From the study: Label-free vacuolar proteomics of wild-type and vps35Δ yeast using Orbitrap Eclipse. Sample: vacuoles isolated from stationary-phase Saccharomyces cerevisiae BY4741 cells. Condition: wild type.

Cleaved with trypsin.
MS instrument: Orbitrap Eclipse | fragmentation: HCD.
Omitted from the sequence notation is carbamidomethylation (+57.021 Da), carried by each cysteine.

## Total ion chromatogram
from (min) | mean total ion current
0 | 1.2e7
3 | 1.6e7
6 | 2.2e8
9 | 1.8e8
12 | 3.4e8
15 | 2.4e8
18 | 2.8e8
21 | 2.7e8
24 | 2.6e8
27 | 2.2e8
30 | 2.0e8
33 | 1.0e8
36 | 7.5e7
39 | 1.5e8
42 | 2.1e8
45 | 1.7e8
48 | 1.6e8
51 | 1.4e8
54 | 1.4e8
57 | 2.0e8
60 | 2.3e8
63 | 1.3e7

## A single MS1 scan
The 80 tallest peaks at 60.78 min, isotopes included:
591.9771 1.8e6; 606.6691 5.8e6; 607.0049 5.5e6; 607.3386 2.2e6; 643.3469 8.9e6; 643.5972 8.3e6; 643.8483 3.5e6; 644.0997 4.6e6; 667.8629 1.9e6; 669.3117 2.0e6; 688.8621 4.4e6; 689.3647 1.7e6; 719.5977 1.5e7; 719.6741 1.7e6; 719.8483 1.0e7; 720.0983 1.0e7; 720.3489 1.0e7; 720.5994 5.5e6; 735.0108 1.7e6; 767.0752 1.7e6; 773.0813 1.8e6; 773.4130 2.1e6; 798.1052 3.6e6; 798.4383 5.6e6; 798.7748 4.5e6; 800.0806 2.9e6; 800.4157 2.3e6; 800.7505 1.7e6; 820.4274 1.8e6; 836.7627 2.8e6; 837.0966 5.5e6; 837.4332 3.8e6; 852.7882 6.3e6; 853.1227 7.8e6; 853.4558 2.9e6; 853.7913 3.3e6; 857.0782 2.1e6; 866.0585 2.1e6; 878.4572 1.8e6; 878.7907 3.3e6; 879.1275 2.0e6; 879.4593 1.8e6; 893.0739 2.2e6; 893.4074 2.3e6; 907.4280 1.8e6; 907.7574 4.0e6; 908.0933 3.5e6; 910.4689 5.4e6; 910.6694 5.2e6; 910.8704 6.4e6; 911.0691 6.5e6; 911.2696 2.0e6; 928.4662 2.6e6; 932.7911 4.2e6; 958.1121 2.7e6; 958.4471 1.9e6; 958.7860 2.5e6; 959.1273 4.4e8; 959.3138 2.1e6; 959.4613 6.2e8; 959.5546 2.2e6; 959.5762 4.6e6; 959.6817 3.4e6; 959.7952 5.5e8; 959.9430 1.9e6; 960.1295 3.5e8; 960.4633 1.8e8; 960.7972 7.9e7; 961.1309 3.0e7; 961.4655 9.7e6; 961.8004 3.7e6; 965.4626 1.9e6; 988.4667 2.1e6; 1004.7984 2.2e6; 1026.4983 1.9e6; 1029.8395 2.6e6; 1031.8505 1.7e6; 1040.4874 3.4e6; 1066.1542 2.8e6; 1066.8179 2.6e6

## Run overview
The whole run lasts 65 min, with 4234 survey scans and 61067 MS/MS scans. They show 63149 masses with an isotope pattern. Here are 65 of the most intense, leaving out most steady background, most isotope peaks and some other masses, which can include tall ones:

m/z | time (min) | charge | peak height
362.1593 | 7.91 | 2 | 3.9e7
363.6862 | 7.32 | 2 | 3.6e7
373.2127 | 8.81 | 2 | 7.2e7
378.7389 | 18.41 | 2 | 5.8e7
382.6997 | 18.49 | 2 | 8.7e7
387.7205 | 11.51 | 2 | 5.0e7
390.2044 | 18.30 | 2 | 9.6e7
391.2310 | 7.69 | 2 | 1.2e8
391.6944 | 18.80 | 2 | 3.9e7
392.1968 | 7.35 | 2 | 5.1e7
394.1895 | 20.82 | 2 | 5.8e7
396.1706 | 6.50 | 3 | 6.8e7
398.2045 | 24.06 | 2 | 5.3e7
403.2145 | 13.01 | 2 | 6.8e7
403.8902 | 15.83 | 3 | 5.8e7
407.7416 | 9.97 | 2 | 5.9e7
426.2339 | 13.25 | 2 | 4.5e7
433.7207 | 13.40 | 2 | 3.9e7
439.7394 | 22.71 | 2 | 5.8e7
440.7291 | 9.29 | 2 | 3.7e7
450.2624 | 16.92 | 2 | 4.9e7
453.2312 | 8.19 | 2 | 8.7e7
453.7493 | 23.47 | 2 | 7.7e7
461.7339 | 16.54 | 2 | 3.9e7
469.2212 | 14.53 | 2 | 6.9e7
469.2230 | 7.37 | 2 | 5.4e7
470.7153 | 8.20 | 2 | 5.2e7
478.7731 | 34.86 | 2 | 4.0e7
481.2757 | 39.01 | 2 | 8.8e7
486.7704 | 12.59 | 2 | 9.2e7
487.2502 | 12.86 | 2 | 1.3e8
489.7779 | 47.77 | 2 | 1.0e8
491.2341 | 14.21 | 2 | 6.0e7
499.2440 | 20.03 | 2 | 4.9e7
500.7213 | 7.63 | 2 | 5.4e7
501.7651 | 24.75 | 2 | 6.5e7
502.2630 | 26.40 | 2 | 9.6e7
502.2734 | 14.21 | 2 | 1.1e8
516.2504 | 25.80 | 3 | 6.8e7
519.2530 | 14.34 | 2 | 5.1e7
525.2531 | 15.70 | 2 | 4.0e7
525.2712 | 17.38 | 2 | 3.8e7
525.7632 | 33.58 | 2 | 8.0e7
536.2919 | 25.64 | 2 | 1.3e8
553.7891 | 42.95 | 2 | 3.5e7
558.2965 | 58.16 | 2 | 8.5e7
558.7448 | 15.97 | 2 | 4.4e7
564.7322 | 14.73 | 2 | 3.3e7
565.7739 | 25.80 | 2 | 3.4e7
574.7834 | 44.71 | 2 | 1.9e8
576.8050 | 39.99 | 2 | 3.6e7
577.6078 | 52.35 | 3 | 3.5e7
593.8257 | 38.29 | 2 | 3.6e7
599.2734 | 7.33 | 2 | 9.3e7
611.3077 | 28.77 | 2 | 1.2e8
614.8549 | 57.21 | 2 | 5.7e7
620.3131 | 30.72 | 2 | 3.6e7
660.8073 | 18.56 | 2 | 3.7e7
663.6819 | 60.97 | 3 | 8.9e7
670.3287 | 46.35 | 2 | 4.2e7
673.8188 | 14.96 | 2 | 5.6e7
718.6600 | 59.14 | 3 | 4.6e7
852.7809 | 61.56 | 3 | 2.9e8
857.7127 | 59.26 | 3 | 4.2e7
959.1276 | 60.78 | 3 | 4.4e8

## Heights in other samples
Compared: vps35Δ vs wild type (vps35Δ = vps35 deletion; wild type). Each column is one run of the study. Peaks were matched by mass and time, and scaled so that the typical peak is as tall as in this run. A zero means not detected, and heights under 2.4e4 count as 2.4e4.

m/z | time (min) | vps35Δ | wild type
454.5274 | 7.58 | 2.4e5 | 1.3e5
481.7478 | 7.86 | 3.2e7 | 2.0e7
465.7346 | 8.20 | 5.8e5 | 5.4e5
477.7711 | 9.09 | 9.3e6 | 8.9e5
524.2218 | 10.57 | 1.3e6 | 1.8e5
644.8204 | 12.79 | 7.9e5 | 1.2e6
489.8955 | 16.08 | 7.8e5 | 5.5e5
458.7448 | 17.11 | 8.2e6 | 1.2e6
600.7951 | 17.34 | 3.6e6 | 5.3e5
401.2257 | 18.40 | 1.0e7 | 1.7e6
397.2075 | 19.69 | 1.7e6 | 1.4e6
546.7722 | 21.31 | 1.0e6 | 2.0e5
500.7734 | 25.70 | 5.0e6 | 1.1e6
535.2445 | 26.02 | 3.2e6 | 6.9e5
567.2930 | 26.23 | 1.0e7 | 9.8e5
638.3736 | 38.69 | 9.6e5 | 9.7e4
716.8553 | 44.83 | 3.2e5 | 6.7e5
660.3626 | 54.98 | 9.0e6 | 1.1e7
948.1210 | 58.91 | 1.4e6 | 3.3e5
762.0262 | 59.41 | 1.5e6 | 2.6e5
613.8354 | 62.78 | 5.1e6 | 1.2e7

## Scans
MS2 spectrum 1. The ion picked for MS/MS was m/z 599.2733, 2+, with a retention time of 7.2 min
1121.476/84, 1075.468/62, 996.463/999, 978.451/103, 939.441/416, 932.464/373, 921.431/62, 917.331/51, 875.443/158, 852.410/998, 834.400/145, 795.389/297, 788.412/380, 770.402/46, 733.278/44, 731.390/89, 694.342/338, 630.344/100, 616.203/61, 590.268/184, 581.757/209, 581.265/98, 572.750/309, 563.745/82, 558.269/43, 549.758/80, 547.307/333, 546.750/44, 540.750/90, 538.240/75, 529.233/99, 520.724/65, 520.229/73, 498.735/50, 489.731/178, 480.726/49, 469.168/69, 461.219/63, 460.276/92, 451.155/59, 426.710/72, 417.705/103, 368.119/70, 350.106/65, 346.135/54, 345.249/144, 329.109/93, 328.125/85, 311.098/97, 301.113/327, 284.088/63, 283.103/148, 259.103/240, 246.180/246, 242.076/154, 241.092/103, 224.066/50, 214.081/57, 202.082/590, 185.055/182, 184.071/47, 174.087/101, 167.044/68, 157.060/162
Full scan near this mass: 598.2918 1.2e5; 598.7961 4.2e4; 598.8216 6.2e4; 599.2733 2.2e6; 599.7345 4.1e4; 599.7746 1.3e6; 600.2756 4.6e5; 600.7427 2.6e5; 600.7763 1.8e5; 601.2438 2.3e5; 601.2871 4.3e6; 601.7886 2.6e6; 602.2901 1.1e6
Annotated peaks:
| m/z | ion |
|---|---|
| 174.09 | a2 |
| 184.07 | b2-18 |
| 185.06 | b2-17 |
| 202.08 | b2 |
| 241.09 | b3-18 |
| 242.08 | b3-17 |
| 246.18 | y2 |
| 259.10 | b3 |
| 328.13 | b4-18 |
| 329.11 | b4-17 |
| 345.25 | y3 |
| 346.14 | b4 |
| 417.71 | y8-18^2 |
| 426.71 | y8^2 |
| 460.28 | y4 |
| 461.22 | y9-18^2 |
| 489.73 | y10-18^2 |
| 498.74 | y10^2 |
| 546.75 | y11-18^2 |
| 547.31 | y5 |
| 590.27 | p-18^2 |
| 630.34 | y6-64 |
| 694.34 | y6 |
| 731.39 | y7-64 |
| 788.41 | y8-64 |
| 795.39 | y7 |
| 834.40 | y8-18 |
| 852.41 | y8 |
| 875.44 | y9-64 |
| 921.43 | y9-18 |
| 932.46 | y10-64 |
| 939.44 | y9 |
| 978.45 | y10-18 |
| 996.46 | y10 |
Putative peptide: SNGSGTM[+15.9949]SDVVK
Probability: 0.99

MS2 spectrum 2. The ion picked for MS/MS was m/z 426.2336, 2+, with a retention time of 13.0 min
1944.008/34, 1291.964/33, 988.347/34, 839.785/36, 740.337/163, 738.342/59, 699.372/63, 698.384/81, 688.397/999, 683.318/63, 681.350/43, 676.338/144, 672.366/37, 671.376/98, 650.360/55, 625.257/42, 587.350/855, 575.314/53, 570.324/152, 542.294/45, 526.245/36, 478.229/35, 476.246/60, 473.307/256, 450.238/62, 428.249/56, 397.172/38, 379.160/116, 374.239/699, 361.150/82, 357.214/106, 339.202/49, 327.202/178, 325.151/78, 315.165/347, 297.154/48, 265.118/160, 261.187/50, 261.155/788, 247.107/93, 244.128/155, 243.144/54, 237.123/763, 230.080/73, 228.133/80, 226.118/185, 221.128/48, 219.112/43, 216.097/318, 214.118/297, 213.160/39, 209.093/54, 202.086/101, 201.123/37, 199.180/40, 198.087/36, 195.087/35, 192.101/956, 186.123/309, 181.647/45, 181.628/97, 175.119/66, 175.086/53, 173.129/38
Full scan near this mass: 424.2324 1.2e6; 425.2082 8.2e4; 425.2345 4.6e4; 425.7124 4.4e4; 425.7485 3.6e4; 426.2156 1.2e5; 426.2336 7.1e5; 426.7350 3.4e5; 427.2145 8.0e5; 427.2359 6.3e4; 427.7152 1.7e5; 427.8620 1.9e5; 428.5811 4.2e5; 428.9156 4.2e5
Annotated peaks:
| m/z | ion |
|---|---|
| 186.12 | NV-28 internal |
| 198.09 | TN-18 internal |
| 213.16 | VL internal |
| 214.12 | NV internal |
| 216.10 | TN internal |
| 228.13 | LN internal |
| 237.12 | a2 |
| 243.14 | y2-18 |
| 244.13 | y2-17 |
| 247.11 | b2-18 |
| 261.16 | y2 |
| 265.12 | b2 |
| 297.15 | TNV-18 internal |
| 315.17 | TNV internal |
| 327.20 | NVL internal |
| 357.21 | y3-17 |
| 361.15 | b3-18 |
| 374.24 | y3 |
| 379.16 | b3 |
| 428.25 | TNVL internal |
| 473.31 | y4 |
| 478.23 | b4 |
| 570.32 | y5-17 |
| 587.35 | y5 |
| 671.38 | y6-17 |
| 688.40 | y6 |
Putative peptide: YTNVLNK
Probability: 0.99

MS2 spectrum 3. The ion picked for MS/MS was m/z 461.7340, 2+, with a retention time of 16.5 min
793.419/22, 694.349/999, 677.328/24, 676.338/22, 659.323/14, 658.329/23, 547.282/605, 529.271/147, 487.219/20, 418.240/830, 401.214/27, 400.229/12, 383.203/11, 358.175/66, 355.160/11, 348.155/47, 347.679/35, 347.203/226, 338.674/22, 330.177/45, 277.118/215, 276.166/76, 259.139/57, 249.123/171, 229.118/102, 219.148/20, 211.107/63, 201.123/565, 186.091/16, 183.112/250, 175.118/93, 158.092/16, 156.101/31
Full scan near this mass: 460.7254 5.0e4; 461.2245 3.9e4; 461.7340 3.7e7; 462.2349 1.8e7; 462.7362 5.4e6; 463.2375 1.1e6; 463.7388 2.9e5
Annotated peaks:
| m/z | ion |
|---|---|
| 158.09 | y1-17 |
| 175.12 | y1 |
| 201.12 | a2 |
| 211.11 | b2-18 |
| 229.12 | b2 |
| 249.12 | FE-28 internal |
| 259.14 | y2-17 |
| 276.17 | y2 |
| 277.12 | FE internal |
| 330.18 | y3-17 |
| 338.67 | y6-18^2 |
| 347.20 | y3 |
| 347.68 | y6^2 |
| 348.16 | FEA internal |
| 358.18 | b3-18 |
| 400.23 | y4-18 |
| 401.21 | y4-17 |
| 418.24 | y4 |
| 487.22 | b4-18 |
| 529.27 | y5-18 |
| 547.28 | y5 |
| 676.34 | y6-18 |
| 677.33 | y6-17 |
| 694.35 | y6 |
| 793.42 | y7 |
Putative peptide: EVFEAATR
Probability: 0.99

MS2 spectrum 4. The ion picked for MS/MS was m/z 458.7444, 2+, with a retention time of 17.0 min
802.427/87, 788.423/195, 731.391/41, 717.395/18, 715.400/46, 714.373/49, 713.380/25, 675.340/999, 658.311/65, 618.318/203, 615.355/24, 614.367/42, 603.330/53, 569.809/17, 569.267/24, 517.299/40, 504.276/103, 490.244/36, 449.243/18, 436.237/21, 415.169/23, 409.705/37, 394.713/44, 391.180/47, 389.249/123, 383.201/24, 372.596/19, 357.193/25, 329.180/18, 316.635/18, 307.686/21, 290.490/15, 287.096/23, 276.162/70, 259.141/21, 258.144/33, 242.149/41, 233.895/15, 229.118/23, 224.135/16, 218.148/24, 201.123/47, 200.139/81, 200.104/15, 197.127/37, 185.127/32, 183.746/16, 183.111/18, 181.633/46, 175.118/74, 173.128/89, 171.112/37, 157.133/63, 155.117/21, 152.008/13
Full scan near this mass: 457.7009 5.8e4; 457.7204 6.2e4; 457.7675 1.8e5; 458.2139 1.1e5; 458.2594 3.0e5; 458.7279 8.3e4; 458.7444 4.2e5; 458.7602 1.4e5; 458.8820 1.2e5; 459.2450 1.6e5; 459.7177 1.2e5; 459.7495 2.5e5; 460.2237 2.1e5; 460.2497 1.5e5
Annotated peaks:
| m/z | ion |
|---|---|
| 157.13 | AL-28 internal |
| 171.11 | LG internal |
| 175.12 | y1 |
| 185.13 | AL internal |
| 201.12 | DL-28 internal |
| 229.12 | DL internal |
| 242.15 | b3 |
| 259.14 | y2-17 |
| 276.16 | y2 |
| 287.10 | GND internal |
| 389.25 | y3 |
| 394.71 | y7^2 |
| 504.28 | y4 |
| 618.32 | y5 |
| 658.31 | y6-17 |
| 675.34 | y6 |
| 788.42 | y7 |
Putative peptide: GALGNDLTR
Probability: 0.99

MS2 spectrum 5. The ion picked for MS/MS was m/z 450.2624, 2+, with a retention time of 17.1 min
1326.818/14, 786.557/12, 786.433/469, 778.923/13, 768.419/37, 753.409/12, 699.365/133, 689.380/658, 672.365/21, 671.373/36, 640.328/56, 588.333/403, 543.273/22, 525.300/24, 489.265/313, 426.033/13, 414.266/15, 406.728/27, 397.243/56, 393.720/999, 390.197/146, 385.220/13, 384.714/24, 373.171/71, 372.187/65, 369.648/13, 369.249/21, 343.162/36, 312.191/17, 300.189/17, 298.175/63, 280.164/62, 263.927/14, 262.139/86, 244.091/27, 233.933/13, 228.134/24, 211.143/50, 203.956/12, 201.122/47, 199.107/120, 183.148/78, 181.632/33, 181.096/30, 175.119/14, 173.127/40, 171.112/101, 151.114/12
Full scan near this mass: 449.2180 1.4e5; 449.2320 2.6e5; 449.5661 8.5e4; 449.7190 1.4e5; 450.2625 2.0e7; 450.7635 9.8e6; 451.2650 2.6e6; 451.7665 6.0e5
Annotated peaks:
| m/z | ion |
|---|---|
| 171.11 | PT-28 internal |
| 173.13 | TV-28 internal |
| 181.10 | PT-18 internal |
| 183.15 | a2 |
| 199.11 | PT internal |
| 201.12 | TV internal |
| 211.14 | b2 |
| 228.13 | VQ internal |
| 244.09 | QD internal |
| 262.14 | y2 |
| 280.16 | PTV-18 internal |
| 298.18 | PTV internal |
| 300.19 | TVV internal |
| 312.19 | b3 |
| 343.16 | VQD internal |
| 372.19 | y3-18 |
| 373.17 | y3-17 |
| 384.71 | y7-18^2 |
| 390.20 | y3 |
| 393.72 | y7^2 |
| 397.24 | PTVV internal |
| 489.27 | y4 |
| 525.30 | PTVVQ internal |
| 588.33 | y5 |
| 640.33 | PTVVQD internal |
| 671.37 | y6-18 |
| 689.38 | y6 |
| 753.41 | b7 |
| 768.42 | y7-18 |
| 786.43 | y7 |
Putative peptide: IPTVVQDK
Probability: 0.99

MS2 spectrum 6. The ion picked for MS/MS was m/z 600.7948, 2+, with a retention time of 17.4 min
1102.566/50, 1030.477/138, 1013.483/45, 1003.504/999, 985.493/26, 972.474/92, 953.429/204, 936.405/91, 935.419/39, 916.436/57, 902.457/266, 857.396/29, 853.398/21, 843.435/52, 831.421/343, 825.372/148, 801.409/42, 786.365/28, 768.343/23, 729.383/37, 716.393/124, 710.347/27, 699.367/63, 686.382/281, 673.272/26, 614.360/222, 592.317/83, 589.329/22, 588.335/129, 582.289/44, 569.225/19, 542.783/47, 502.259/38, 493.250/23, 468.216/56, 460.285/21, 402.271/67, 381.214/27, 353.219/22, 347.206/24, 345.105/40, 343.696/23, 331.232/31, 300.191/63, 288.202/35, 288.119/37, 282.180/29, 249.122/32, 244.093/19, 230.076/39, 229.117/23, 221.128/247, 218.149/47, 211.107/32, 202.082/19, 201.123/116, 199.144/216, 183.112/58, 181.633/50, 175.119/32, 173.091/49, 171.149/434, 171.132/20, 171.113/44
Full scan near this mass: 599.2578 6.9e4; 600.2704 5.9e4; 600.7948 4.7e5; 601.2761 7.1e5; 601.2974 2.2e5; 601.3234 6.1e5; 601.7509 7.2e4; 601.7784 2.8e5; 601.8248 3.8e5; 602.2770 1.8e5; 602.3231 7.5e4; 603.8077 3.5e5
Annotated peaks:
| m/z | ion |
|---|---|
| 171.11 | b2 |
| 175.12 | y1 |
| 343.70 | y6^2 |
| 347.21 | y3 |
| 460.29 | y4 |
| 589.33 | y5 |
| 686.38 | y6 |
| 801.41 | y7 |
| 916.44 | y8 |
| 1030.48 | y9 |
Putative peptide: AVNDDPELATR
Probability: 0.90
Further peaks fit a co-eluting peptide: TFQDQSNSFK/2 at m/z 601.28, with b2 249.12, y3 381.21, y5 582.29, y6 710.35, y7 825.37, y8 953.43

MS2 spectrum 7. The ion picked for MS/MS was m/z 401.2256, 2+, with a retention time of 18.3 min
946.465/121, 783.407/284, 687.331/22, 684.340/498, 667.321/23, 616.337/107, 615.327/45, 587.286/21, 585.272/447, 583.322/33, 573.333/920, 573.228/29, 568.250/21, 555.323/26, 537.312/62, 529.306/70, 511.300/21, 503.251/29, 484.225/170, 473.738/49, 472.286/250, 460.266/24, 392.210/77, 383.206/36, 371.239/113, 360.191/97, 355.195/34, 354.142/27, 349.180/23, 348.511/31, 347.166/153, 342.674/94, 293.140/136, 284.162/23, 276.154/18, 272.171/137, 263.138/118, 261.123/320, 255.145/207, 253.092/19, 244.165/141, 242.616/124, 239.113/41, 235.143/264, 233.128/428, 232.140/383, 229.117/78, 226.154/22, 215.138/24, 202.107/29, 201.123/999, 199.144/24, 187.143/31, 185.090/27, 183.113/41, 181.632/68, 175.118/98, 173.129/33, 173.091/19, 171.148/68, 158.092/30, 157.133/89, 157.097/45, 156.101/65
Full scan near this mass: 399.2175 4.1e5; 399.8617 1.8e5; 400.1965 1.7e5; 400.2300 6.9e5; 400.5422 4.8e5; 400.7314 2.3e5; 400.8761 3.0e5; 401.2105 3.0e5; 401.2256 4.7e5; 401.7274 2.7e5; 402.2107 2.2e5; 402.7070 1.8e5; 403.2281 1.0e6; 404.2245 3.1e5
Annotated peaks:
| m/z | ion |
|---|---|
| 158.09 | y1-17 |
| 175.12 | y1 |
| 201.12 | a2 |
| 229.12 | b2 |
| 255.15 | y2-17 |
| 272.17 | y2 |
| 371.24 | y3 |
| 472.29 | y4 |
| 555.32 | y5-18 |
| 573.33 | y5 |
Putative peptide: DITTVPR
Probability: 0.95

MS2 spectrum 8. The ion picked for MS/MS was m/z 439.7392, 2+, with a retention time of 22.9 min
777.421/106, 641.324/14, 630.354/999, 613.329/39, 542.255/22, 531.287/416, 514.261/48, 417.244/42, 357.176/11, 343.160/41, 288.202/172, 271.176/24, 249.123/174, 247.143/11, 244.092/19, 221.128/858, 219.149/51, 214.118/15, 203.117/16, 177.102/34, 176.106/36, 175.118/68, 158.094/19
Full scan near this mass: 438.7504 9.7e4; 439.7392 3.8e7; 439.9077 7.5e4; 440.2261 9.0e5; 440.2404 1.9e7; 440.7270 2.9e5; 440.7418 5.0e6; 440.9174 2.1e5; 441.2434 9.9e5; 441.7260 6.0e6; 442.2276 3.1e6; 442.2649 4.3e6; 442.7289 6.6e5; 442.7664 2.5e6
Annotated peaks:
| m/z | ion |
|---|---|
| 158.09 | y1-17 |
| 175.12 | y1 |
| 214.12 | VN internal |
| 219.15 | FV-28 internal |
| 221.13 | a2 |
| 244.09 | NE internal |
| 247.14 | FV internal |
| 249.12 | b2 |
| 271.18 | y2-17 |
| 288.20 | y2 |
| 343.16 | VNE internal |
| 357.18 | NEI internal |
| 417.24 | y3 |
| 514.26 | y4-17 |
| 531.29 | y4 |
| 613.33 | y5-17 |
| 630.35 | y5 |
| 777.42 | y6 |
Putative peptide: TFVNEIR
Probability: 0.99

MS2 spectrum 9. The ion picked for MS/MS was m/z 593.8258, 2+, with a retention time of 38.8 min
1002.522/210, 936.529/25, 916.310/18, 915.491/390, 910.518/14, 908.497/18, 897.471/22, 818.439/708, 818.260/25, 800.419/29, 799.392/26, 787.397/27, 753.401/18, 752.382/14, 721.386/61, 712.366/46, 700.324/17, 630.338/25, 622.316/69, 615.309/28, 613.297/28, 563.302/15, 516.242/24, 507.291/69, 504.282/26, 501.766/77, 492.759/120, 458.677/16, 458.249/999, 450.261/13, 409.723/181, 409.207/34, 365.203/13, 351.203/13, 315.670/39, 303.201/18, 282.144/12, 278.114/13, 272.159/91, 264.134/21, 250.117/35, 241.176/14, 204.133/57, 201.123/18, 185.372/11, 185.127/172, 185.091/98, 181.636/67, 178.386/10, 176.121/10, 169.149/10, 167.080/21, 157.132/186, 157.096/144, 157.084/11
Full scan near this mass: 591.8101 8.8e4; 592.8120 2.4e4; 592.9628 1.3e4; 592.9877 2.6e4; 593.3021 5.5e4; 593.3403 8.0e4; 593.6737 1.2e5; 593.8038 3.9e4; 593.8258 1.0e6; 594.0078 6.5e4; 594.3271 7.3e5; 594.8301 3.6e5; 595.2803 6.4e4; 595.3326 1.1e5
Annotated peaks:
| m/z | ion |
|---|---|
| 157.10 | VG internal |
| 157.13 | a2 |
| 167.08 | SP-18 internal |
| 185.09 | SP internal |
| 185.13 | b2 |
| 201.12 | LS internal |
| 204.13 | y2 |
| 264.13 | SPP-18 internal |
| 272.16 | b3 |
| 282.14 | SPP internal |
| 303.20 | y3 |
| 351.20 | b4-18 |
| 409.21 | PPVD internal |
| 409.72 | y8^2 |
| 458.25 | y9^2 |
| 492.76 | y10-18^2 |
| 501.77 | y10^2 |
| 507.29 | y5 |
| 516.24 | PVDGF internal |
| 613.30 | PPVDGF internal |
| 615.31 | PVDGFV internal |
| 622.32 | y6 |
| 721.39 | y7 |
| 818.44 | y8 |
| 915.49 | y9 |
| 1002.52 | y10 |
Putative peptide: ALSPPVDGFVGK
Probability: 0.99

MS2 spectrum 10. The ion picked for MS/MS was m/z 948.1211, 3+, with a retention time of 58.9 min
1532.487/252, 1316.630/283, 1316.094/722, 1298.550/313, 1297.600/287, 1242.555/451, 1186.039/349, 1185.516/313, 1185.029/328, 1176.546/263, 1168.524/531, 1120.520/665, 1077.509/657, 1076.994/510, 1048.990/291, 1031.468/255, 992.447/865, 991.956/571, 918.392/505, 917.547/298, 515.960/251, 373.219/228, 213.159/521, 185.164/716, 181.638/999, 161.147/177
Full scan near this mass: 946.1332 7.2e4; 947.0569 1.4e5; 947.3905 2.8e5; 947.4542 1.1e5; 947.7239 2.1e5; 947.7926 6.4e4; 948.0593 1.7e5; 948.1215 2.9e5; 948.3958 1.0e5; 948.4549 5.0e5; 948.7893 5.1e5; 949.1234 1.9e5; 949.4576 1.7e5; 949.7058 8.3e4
Annotated peaks:
| m/z | ion |
|---|---|
| 185.16 | a2 |
| 213.16 | b2 |
| 373.22 | y3 |
| 918.39 | y8 |
| 991.96 | y17^2 |
| 1031.47 | y9 |
| 1076.99 | y19^2 |
| 1077.51 | b19^2 |
| 1120.52 | y20^2 |
| 1168.52 | y10 |
| 1176.55 | y21-17^2 |
| 1185.03 | y21^2 |
| 1297.60 | y11 |
Putative peptide: LVFNESGITLDNIEEHLNDDSNPTR
Probability: 0.90

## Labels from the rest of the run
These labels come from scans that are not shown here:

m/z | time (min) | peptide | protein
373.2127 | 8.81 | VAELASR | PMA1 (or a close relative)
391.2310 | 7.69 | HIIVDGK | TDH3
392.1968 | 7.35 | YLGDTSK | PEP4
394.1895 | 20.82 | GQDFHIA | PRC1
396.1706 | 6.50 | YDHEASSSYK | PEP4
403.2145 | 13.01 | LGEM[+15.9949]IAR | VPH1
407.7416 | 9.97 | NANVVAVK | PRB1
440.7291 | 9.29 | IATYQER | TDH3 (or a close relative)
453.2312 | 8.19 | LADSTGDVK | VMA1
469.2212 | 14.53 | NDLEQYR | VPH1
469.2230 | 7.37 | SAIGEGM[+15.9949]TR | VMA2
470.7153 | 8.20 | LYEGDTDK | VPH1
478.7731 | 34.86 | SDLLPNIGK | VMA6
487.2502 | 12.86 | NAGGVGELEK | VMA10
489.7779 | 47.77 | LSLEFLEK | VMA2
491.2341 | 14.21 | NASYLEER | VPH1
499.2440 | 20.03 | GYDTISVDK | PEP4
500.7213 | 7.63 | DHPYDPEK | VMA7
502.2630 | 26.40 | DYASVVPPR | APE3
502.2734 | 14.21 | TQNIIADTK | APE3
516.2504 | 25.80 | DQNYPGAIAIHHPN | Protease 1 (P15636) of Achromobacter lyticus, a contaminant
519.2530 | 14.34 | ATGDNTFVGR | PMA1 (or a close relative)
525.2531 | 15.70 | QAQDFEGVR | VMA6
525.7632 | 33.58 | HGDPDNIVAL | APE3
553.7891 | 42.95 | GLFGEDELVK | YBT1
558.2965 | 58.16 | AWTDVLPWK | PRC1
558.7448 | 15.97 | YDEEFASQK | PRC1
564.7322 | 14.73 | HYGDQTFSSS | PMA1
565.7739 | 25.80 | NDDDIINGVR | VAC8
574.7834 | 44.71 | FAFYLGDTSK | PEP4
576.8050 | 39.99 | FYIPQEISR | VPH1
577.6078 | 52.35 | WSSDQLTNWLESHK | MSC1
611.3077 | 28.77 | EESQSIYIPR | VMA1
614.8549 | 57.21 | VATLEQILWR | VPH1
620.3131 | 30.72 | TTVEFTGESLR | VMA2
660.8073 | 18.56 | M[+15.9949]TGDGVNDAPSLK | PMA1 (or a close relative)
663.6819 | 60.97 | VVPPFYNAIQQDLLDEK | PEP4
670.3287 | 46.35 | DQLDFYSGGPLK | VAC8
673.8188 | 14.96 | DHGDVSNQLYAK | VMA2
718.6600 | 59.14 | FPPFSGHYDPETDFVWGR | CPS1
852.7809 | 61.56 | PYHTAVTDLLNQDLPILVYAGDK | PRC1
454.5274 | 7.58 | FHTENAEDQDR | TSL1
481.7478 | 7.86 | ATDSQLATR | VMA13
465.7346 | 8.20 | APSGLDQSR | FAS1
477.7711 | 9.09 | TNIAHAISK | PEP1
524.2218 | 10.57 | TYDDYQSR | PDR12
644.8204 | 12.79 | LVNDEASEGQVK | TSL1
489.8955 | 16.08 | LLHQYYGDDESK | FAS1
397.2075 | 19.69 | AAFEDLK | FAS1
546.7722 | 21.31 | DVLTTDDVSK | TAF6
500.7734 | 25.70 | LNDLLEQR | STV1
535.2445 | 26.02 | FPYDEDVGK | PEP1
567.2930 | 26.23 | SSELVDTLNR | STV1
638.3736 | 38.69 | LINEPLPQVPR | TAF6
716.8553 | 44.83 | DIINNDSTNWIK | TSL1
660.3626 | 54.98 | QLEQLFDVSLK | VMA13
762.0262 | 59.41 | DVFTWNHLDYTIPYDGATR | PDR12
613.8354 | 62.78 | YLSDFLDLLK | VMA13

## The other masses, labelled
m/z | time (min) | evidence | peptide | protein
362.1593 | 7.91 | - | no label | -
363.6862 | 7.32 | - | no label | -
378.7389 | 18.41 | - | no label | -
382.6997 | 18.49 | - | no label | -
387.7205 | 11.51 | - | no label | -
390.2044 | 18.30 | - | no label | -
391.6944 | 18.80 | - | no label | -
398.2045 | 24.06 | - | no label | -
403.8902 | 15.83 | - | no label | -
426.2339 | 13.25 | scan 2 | YTNVLNK | VMA1
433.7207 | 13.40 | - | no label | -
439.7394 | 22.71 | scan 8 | TFVNEIR | VPH1
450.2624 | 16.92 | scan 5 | IPTVVQDK | CPS1
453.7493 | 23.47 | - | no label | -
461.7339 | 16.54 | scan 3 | EVFEAATR | RHO1
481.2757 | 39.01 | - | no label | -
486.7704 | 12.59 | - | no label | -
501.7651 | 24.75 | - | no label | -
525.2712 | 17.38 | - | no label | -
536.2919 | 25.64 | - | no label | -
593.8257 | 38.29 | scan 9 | ALSPPVDGFVGK | APE3
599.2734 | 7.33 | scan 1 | SNGSGTM[+15.9949]SDVVK | PRB1
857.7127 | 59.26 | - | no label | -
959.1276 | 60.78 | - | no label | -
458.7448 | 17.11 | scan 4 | GALGNDLTR | STV1
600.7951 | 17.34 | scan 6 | AVNDDPELATR | PDR12
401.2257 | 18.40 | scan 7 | DITTVPR | PEP1
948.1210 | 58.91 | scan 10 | LVFNESGITLDNIEEHLNDDSNPTR | TAF6

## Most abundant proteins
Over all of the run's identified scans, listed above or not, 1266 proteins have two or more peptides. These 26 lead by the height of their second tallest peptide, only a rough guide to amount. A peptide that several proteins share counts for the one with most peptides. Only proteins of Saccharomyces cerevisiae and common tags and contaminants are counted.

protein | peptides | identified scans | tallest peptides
Aminopeptidase Y (APE3, P37302) | 55 | 170 | 2.9e8 1.6e8 1.1e8
Saccharopepsin (PEP4, P07267) | 41 | 94 | 1.9e8 1.2e8 8.9e7
Glyceraldehyde-3-phosphate dehydrogenase 2 (TDH2, P00358) | 31 | 112 | 2.1e8 1.1e8 1.0e8
V-type proton ATPase catalytic subunit A (VMA1, P17255) | 101 | 268 | 1.2e8 9.8e7 9.5e7
Carboxypeptidase Y (PRC1, P00729) | 45 | 78 | 2.9e8 8.5e7 5.8e7
Elongation factor 1-alpha (TEF1, P02994) | 39 | 148 | 1.1e8 7.6e7 7.6e7
Plasma membrane ATPase 1 (PMA1, P05030) | 57 | 181 | 1.7e8 7.2e7 6.2e7
V-type proton ATPase subunit a, vacuolar isoform (VPH1, P32563) | 77 | 195 | 6.9e7 6.8e7 6.8e7
V-type proton ATPase subunit E (VMA4, P22203) | 30 | 109 | 8.8e7 6.8e7 3.0e7
Phosphoglycerate mutase 1 (GPM1, P00950) | 20 | 73 | 6.1e7 6.0e7 3.3e7
Cerevisin (PRB1, P09232) | 33 | 94 | 9.3e7 5.9e7 5.6e7
V-type proton ATPase subunit B (VMA2, P16140) | 90 | 231 | 1.0e8 5.8e7 5.6e7
Enolase 2 (ENO2, P00925) | 49 | 172 | 7.2e7 5.1e7 4.9e7
Pyruvate decarboxylase isozyme 1 (PDC1, P06169) | 35 | 80 | 1.8e8 4.7e7 3.2e7
Carboxypeptidase S (CPS1, P27614) | 37 | 119 | 4.9e7 4.6e7 3.7e7
Protein disulfide-isomerase (PDI1, P17967) | 40 | 95 | 8.7e7 4.5e7 3.6e7
V-type proton ATPase subunit d (VMA6, P32366) | 57 | 108 | 4.0e7 4.0e7 2.5e7
Non-selective voltage-gated ion channel 1 (POR1, P04840) | 19 | 41 | 4.2e7 3.8e7 3.5e7
Glyceraldehyde-3-phosphate dehydrogenase 3 (TDH3, P00359) | 8 | 28 | 1.2e8 3.7e7 8.0e6
Vacuolar aminopeptidase 1 (APE1, P14904) | 67 | 159 | 3.6e7 3.5e7 3.2e7
Heat shock protein SSA1 (SSA1, P10591) | 61 | 116 | 4.0e7 3.5e7 3.1e7
Vacuolar protein 8 (VAC8, P39968) | 43 | 109 | 4.2e7 3.4e7 3.2e7
Protease 1 (P15636, Achromobacter lyticus), a common contaminant | 23 | 42 | 6.8e7 3.1e7 1.1e7
Triosephosphate isomerase (TPI1, P00942) | 34 | 76 | 4.6e7 2.7e7 2.1e7
V-type proton ATPase subunit C (VMA5, P31412) | 39 | 72 | 3.1e7 2.7e7 1.7e7
Trypsin (P00761, Sus scrofa), a common contaminant | 8 | 25 | 2.8e7 2.6e7 2.4e7

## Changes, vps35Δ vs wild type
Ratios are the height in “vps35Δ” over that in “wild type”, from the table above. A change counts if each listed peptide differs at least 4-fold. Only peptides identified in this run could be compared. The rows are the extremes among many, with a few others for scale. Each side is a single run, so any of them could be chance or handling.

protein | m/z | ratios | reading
V-type proton ATPase subunit a, Golgi isoform (STV1, P37296) | 458.7448, 500.7734, 567.2930 | 6.8, 4.5, 10 | more in vps35Δ
ATP-dependent permease PDR12 (PDR12, Q02785) | 600.7951, 762.0262, 524.2218 | 6.8, 5.8, 7.2 | more in vps35Δ
Vacuolar protein sorting/targeting protein VPS10 (PEP1, P32319) | 401.2257, 477.7711, 535.2445 | 5.9, 10, 4.6 | more in vps35Δ
SAGA complex/transcription factor TFIID complex subunit TAF6 (TAF6, P53040) | 948.1210, 546.7722, 638.3736 | 4.2, 5, 9.9 | more in vps35Δ
Fatty acid synthase subunit beta (FAS1, P07149) | 397.2075, 489.8955, 465.7346 | 1.2, 1.4, 1.1 | not clearly different
V-type proton ATPase subunit H (VMA13, P41807) | 481.7478, 613.8354, 660.3626 | 1.6, 0.42, 0.82 | not clearly different
Trehalose synthase complex regulatory subunit TSL1 (TSL1, P38427) | 644.8204, 716.8553, 454.5274 | 0.66, 0.48, 1.8 | not clearly different

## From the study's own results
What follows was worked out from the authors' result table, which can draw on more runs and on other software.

Title: Protein content of vacuoles isolated from wild-type Saccharomyces cerevisiae in stationary phase [1-331 of 1990]

Vacuoles were purified from wild-type budding yeast (strain BY4741) grown to stationary phase, and their proteins were measured by label-free mass spectrometry. The yeast vacuole is the lysosome-like compartment of fungi, where proteins are degraded and ions and metabolites are stored. This sample is the reference in a study of the retromer complex, whose subunit Vps35 retrieves membrane proteins from endosomes before they reach the vacuole.

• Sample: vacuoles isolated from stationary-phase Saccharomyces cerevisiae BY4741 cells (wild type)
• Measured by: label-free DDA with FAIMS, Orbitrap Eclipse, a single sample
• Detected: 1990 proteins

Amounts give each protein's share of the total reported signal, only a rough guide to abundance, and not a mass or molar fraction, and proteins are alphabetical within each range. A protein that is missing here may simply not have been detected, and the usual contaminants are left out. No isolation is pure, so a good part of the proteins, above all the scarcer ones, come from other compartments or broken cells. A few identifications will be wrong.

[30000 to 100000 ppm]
gene	name
APE3	Aminopeptidase Y
PEP4	Saccharopepsin
TDH2	Glyceraldehyde-3-phosphate dehydrogenase 2

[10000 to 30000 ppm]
gene	name
APE1	Vacuolar aminopeptidase 1
CPS1	Carboxypeptidase S
ENO2	Enolase 2
PDC1	Pyruvate decarboxylase isozyme 1
PMA1	Plasma membrane ATPase 1
PRC1	Carboxypeptidase Y
TDH3	Glyceraldehyde-3-phosphate dehydrogenase 3
TEF1	Elongation factor 1-alpha
VMA1	V-type proton ATPase catalytic subunit A
VMA10	V-type proton ATPase subunit G
VMA2	V-type proton ATPase subunit B
VMA4	V-type proton ATPase subunit E
VPH1	V-type proton ATPase subunit a, vacuolar isoform

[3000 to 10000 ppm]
gene	protein_name
ADH1	Alcohol dehydrogenase 1
ATG42	Vacuolar serine-type carboxypeptidase ATG42
CDC19	Pyruvate kinase 1
CPR1	Peptidyl-prolyl cis-trans isomerase
ECM33	Cell wall protein ECM33
ENO1	Enolase 1
FBA1	Fructose-bisphosphate aldolase
GPM1	Phosphoglycerate mutase 1
HSC82	ATP-dependent molecular chaperone HSC82
HSP26	Heat shock protein 26
HTB1	Histone H2B.1
HXK1	Hexokinase-1
HXT6	High-affinity hexose transporter HXT6
KAR2	Endoplasmic reticulum chaperone BiP
MSC1	Meiotic sister chromatid recombination protein 1
PDI1	Protein disulfide-isomerase
PHO8	Repressible alkaline phosphatase
POR1	Non-selective voltage-gated ion channel 1
PRB1	Cerevisin
RHO1	GTP-binding protein RHO1
RPL40A	Ubiquitin-ribosomal protein eL40A fusion protein
SOD1	Superoxide dismutase [Cu-Zn]
SSA1	Heat shock protein SSA1
SSS1	Protein transport protein SSS1
TDH1	Glyceraldehyde-3-phosphate dehydrogenase 1
TOR1	Serine/threonine-protein kinase TOR1
TPI1	Triosephosphate isomerase
VAC8	Vacuolar protein 8
VMA5	V-type proton ATPase subunit C
VMA6	V-type proton ATPase subunit d
VMA7	V-type proton ATPase subunit F
VTC4	Vacuolar transporter chaperone complex subunit 4
YBT1	ATP-dependent bile acid permease
YCF1	Metal resistance protein YCF1
YPT7	Ypt/Rab-type GTPase YPT7

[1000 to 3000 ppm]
gene	description
AAT2	Aspartate aminotransferase, cytoplasmic
ACB1	Acyl-CoA-binding protein
ACO1	Aconitate hydratase, mitochondrial
ADP1	Probable ATP-dependent permease
AIM6	Altered inheritance of mitochondria protein 6
ALD5	Aldehyde dehydrogenase 5, mitochondrial
AMS1	Alpha-mannosidase
ATP1	ATP synthase subunit alpha, mitochondrial
ATP2	ATP synthase subunit beta, mitochondrial
AYR1	NADPH-dependent 1-acyldihydroxyacetone phosphate reductase
BMH2	Protein BMH2
CBR1	NADH-cytochrome b5 reductase 1
CDC3	Cell division control protein 3
CIT1	Citrate synthase, mitochondrial
CPR3	Peptidyl-prolyl cis-trans isomerase C, mitochondrial
CPR5	Peptidyl-prolyl cis-trans isomerase D
CRP1	Cruciform DNA-recognizing protein 1
DAP2	Dipeptidyl aminopeptidase B
DPM1	Dolichol-phosphate mannosyltransferase
DPP1	Diacylglycerol pyrophosphate phosphatase 1
ERG26	Sterol-4-alpha-carboxylate 3-dehydrogenase ERG26, decarboxylating
ERG6	Sterol 24-C-methyltransferase ERG6
FAA1	Long-chain-fatty-acid--CoA ligase 1
FET5	Iron transport multicopper oxidase FET5
FRA1	Putative Xaa-Pro aminopeptidase FRA1
GPI13	GPI ethanolamine phosphate transferase 3
GTT1	Glutathione S-transferase 1
HSP30	30 kDa heat shock protein
HSP60	Heat shock protein 60, mitochondrial
HTA2	Histone H2A.2
ILV5	Ketol-acid reductoisomerase, mitochondrial
IPP1	Inorganic pyrophosphatase
KES1	Oxysterol-binding protein homolog 4
LAP3	Cysteine proteinase 1, mitochondrial
LSP1	Sphingolipid long chain base-responsive protein LSP1
LYS12	Homoisocitrate dehydrogenase, mitochondrial
MMF1	Protein MMF1, mitochondrial
NCP1	NADPH--cytochrome P450 reductase
NIC96	Nucleoporin NIC96
NIP1	Eukaryotic translation initiation factor 3 subunit C
NPC2	Phosphatidylglycerol/phosphatidylinositol transfer protein
PCS60	Oxalate--CoA ligase
PET9	ADP,ATP carrier protein 2
PFF1	Vacuolar membrane protease
PFK1	ATP-dependent 6-phosphofructokinase subunit alpha
PGI1	Glucose-6-phosphate isomerase
PGK1	Phosphoglycerate kinase
PHO88	SRP-independent targeting protein 3
PIL1	Sphingolipid long chain base-responsive protein PIL1
PMC1	Calcium-transporting ATPase 2
PMT2	Dolichyl-phosphate-mannose--protein mannosyltransferase 2
PMT6	Dolichyl-phosphate-mannose--protein mannosyltransferase 6
PNC1	Nicotinamidase
PPN1	Endopolyphosphatase
PRE3	Proteasome subunit beta type-1
PST2	Protoplast secreted protein 2
QCR2	Cytochrome b-c1 complex subunit 2, mitochondrial
RPL13B	Large ribosomal subunit protein eL13B
RPL15A	Large ribosomal subunit protein eL15A
RPL17A	Large ribosomal subunit protein uL22A
RPL18A	Large ribosomal subunit protein eL18A
RPL19A	Large ribosomal subunit protein eL19A
RPL26A	Large ribosomal subunit protein uL24A
RPL26B	Large ribosomal subunit protein uL24B
RPL28	Large ribosomal subunit protein uL15
RPL3	Large ribosomal subunit protein uL3
RPL36B	Large ribosomal subunit protein eL36B
RPL5	Large ribosomal subunit protein uL18
RPL6B	Large ribosomal subunit protein eL6B
RPL7A	Large ribosomal subunit protein uL30A
RPP0	Large ribosomal subunit protein uL10
RPP1A	Large ribosomal subunit protein P1A
RPP2B	Large ribosomal subunit protein P2B
RPS18B	Small ribosomal subunit protein uS13B
RPS19A	Small ribosomal subunit protein eS19A
RPS1B	Small ribosomal subunit protein eS1B
RPS21A	Small ribosomal subunit protein eS21A
RPS27B	Small ribosomal subunit protein eS27B
RPS3	Small ribosomal subunit protein uS3
RPS4B	Small ribosomal subunit protein eS4B
RVS167	Reduced viability upon starvation protein 167
SAC1	Phosphatidylinositol-3-phosphatase SAC1
SCS2	Vesicle-associated membrane protein-associated protein SCS2
SDH5	Succinate dehydrogenase assembly factor 2, mitochondrial
SEC4	Ras-related protein SEC4
SHM2	Serine hydroxymethyltransferase, cytosolic
SMF3	Iron transporter SMF3
SRB6	Mediator of RNA polymerase II transcription subunit 22
SRM1	Guanine nucleotide exchange factor SRM1
SSB1	Ribosome-associated molecular chaperone SSB1
SSC1	Import motor subunit, mitochondrial
TAL1	Transaldolase
TAO3	Cell morphogenesis protein PAG1
TKL1	Transketolase 1
TOH1	Probable circularly permuted 1,3-beta-glucanase YJL171C
TSA1	Peroxiredoxin TSA1
UBA1	Ubiquitin-activating enzyme E1 1
VMA13	V-type proton ATPase subunit H
VMA8	V-type proton ATPase subunit D
VMA9	V-type proton ATPase subunit e
VOA1	V0 assembly protein 1
VPS1	Vacuolar protein sorting-associated protein 1
VTC1	Vacuolar transporter chaperone complex subunit 1
VTC2	Vacuolar transporter chaperone complex subunit 2
VTI1	t-SNARE VTI1
YGL114W	Putative oligopeptide transporter YGL114W
YNL115C	Uncharacterized vacuolar membrane protein YNL115C
YOP1	Protein YOP1
YPK9	Vacuolar cation-transporting ATPase YPK9
YPT32	GTP-binding protein YPT32/YPT11
YRA1	RNA annealing protein YRA1
YRO2	Protein YRO2
ZEO1	Protein ZEO1

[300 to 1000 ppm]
symbol	protein
ABF2	ARS-binding factor 2, mitochondrial
ACC1	Acetyl-CoA carboxylase
ACT1	Actin
ADE17	Bifunctional purine biosynthesis protein ADE17
ADE6	Phosphoribosylformylglycinamidine synthase
ALD4	Potassium-activated aldehyde dehydrogenase, mitochondrial
ALD6	Magnesium-activated aldehyde dehydrogenase, cytosolic
ATG27	Autophagy-related protein 27
ATP7	ATP synthase subunit d, mitochondrial
BGL2	Glucan 1,3-beta-glucosidase
BMH1	Protein BMH1
CCC1	Protein CCC1
CMD1	Calmodulin
COX4	Cytochrome c oxidase subunit 4, mitochondrial
CSC1	Calcium permeable stress-gated cation channel 1
CWH41	Mannosyl-oligosaccharide glucosidase
CYB5	Cytochrome b5
CYS3	Cystathionine gamma-lyase
DUG1	Cys-Gly metallodipeptidase DUG1
ECM14	Inactive metallocarboxypeptidase ECM14
EFB1	Elongation factor 1-beta
EFT1	Elongation factor 2
EGO2	Protein EGO2
EHT1	Medium-chain fatty acid ethyl ester synthase/esterase 2
ELO3	Fatty acid elongase 3
EMP24	Endosomal protein P24B
ERB1	Ribosome biogenesis protein ERB1
ERG1	Squalene epoxidase ERG1
ERG27	3-keto-steroid reductase ERG27
ERG9	Squalene synthase ERG9
ERV25	Endoplasmic reticulum vesicle protein 25
FAA4	Long-chain-fatty-acid--CoA ligase 4
FAT1	Very long-chain fatty acid transport protein
FMP27	Protein FMP27, mitochondrial
FMP42	Protein FMP42
FPR1	FK506-binding protein 1
FRE6	Ferric reductase transmembrane component 6
FSH1	Family of serine hydrolases 1
GAS1	1,3-beta-glucanosyltransferase GAS1
GAS5	1,3-beta-glucanosyltransferase GAS5
GDA1	Guanosine-diphosphatase
GDI1	Rab GDP-dissociation inhibitor
GET3	ATPase GET3
GLC7	Serine/threonine-protein phosphatase PP1-2
GLK1	Glucokinase-1
GLR1	Glutathione reductase
GPD1	Glycerol-3-phosphate dehydrogenase [NAD(+)] 1
GPT2	Glycerol-3-phosphate O-acyltransferase 2
GRX2	Glutaredoxin-2
GSF2	Glucose-signaling factor 2
HFD1	Fatty aldehyde dehydrogenase HFD1
HHF1	Histone H4
HOM6	Homoserine dehydrogenase
HSP10	10 kDa heat shock protein, mitochondrial
HSP104	Heat shock protein 104
HSP12	12 kDa heat shock protein
HXK2	Hexokinase-2
HXT5	Probable glucose transporter HXT5
ILS1	Isoleucine--tRNA ligase, cytoplasmic
IML1	Vacuolar membrane-associated protein IML1
KGD1	2-oxoglutarate dehydrogenase, mitochondrial
KRE5	Killer toxin-resistance protein 5
LPD1	Dihydrolipoyl dehydrogenase, mitochondrial
MCR1	NADH-cytochrome b5 reductase 2
MDH1	Malate dehydrogenase, mitochondrial
MDH3	Malate dehydrogenase, peroxisomal
MNP1	Large ribosomal subunit protein bL12m
MRH1	Protein MRH1
MZM1	Mitochondrial zinc maintenance protein 1, mitochondrial
NCR1	NPC intracellular sterol transporter 1-related protein 1
NHP2	H/ACA ribonucleoprotein complex subunit NHP2
OM45	Mitochondrial outer membrane protein OM45
OST1	Dolichyl-diphosphooligosaccharide--protein glycosyltransferase subunit 1
OYE2	NADPH dehydrogenase 2
PDB1	Pyruvate dehydrogenase E1 component subunit beta, mitochondrial
PDR16	Phosphatidylinositol transfer protein PDR16
PET10	Protein PET10
PHO91	Low-affinity phosphate transporter PHO91
PUF3	mRNA-binding protein PUF3
RAS2	Ras-like protein 2
RDI1	Rho GDP-dissociation inhibitor
REE1	Regulation of enolase protein 1
RMD8	Sporulation protein RMD8
RNY1	Ribonuclease T2-like
RPL10	Large ribosomal subunit protein uL16
RPL11B	Large ribosomal subunit protein uL5B
RPL12A	Large ribosomal subunit protein uL11A
RPL14B	Large ribosomal subunit protein eL14B
RPL16B	Large ribosomal subunit protein uL13B
RPL17B	Large ribosomal subunit protein uL22B
RPL1A	Large ribosomal subunit protein uL1A
RPL20A	Large ribosomal subunit protein eL20A
RPL21A	Large ribosomal subunit protein eL21A
RPL24A	Large ribosomal subunit protein eL24A
RPL25	Large ribosomal subunit protein uL23
RPL27A	Large ribosomal subunit protein eL27A
RPL2A	Large ribosomal subunit protein uL2A
RPL31A	Large ribosomal subunit protein eL31A
RPL32	Large ribosomal subunit protein eL32
RPL33A	Large ribosomal subunit protein eL33A
RPL34B	Large ribosomal subunit protein eL34B
RPL4A	Large ribosomal subunit protein uL4A
RPL8A	Large ribosomal subunit protein eL8A
RPL9A	Large ribosomal subunit protein uL6A
RPN6	26S proteasome regulatory subunit RPN6
RPP2A	Large ribosomal subunit protein P2A
RPS0B	Small ribosomal subunit protein uS2B
RPS10B	Small ribosomal subunit protein eS10B
RPS11B	Small ribosomal subunit protein uS17B
RPS12	Small ribosomal subunit protein eS12
RPS14B	Small ribosomal subunit protein uS11B
RPS16A	Small ribosomal subunit protein uS9A
RPS2	Small ribosomal subunit protein uS5
RPS20	Small ribosomal subunit protein uS10
RPS25A	Small ribosomal subunit protein eS25A
RPS28A	Small ribosomal subunit protein eS28A
RPS5	Small ribosomal subunit protein uS7
RPS6B	Small ribosomal subunit protein eS6B
RPS7A	Small ribosomal subunit protein eS7A
RPS8B	Small ribosomal subunit protein eS8B
RPS9B	Small ribosomal subunit protein uS4B
RSP5	E3 ubiquitin-protein ligase RSP5
RTN1	Reticulon-like protein 1
RTN2	Reticulon-like protein 2
SAH1	Adenosylhomocysteinase
SBH2	Protein transport protein SBH2
SCP160	Protein SCP160
SCW4	Probable family 17 glucosidase SCW4
SEC17	Alpha-soluble NSF attachment protein
SEC63	Protein translocation protein SEC63
SEC66	Translocation protein SEC66
SHE10	Outer spore wall assembly protein SHE10
SLA1	Actin cytoskeleton-regulatory complex protein SLA1
SLC1	1-acyl-sn-glycerol-3-phosphate acyltransferase
SNF12	Transcription regulatory protein SNF12
SPF1	Endoplasmic reticulum transmembrane helix translocase
SSB2	Ribosome-associated molecular chaperone SSB2
SSH1	Sec sixty-one protein homolog
SSO2	Protein SSO2
SSZ1	Ribosome-associated complex subunit SSZ1
STE24	CAAX prenyl protease 1
TCB1	Tricalbin-1
TEF4	Elongation factor 1-gamma 2
TIF6	Eukaryotic translation initiation factor 6
TRX2	Thioredoxin-2
UGP1	UTP--glucose-1-phosphate uridylyltransferase
VBA4	Vacuolar basic amino acid transporter 4
VCX1	Vacuolar calcium ion transporter
VNX1	Low affinity vacuolar monovalent cation/H(+) antiporter
VPS34	Phosphatidylinositol 3-kinase VPS34
VTC3	Vacuolar transporter chaperone 3 complex subunit 3
WBP1	Dolichyl-diphosphooligosaccharide--protein glycosyltransferase subunit WBP1
WTM1	Transcriptional modulator WTM1
YBL029C-A	UPF0768 protein YBL029C-A
YBR241C	Probable metabolite transport protein YBR241C
YCK3	Casein kinase I homolog 3
YCP4	Flavoprotein-like protein YCP4
YEF3	Elongation factor 3A
YJU3	Monoglyceride lipase
YKL100C	Probable intramembrane protease YKL100C
YLR001C	FAS1 domain-containing protein YLR001C
YMR160W	Uncharacterized protein YMR160W
YNL247W	Cysteine--tRNA ligase
YNR021W	UPF0674 endoplasmic reticulum membrane protein YNR021W
YNR034W-A	Uncharacterized protein YNR034W-A
YPK1	Serine/threonine-protein kinase YPK1
YVC1	Calcium channel YVC1

Vacuolar proteases (aminopeptidase Y, saccharopepsin, aminopeptidase 1, carboxypeptidases Y and S) and many subunits of the vacuolar V-type ATPase rank near the top, with the vacuolar membrane markers Vac8, Ypt7 and alkaline phosphatase also well represented. Glycolytic enzymes, translation elongation factor 1-alpha, the plasma membrane ATPase Pma1 and ER chaperones are also abundant. These most likely reflect cytosolic and other membrane carryover into the organelle preparation and should not be read as vacuolar residents.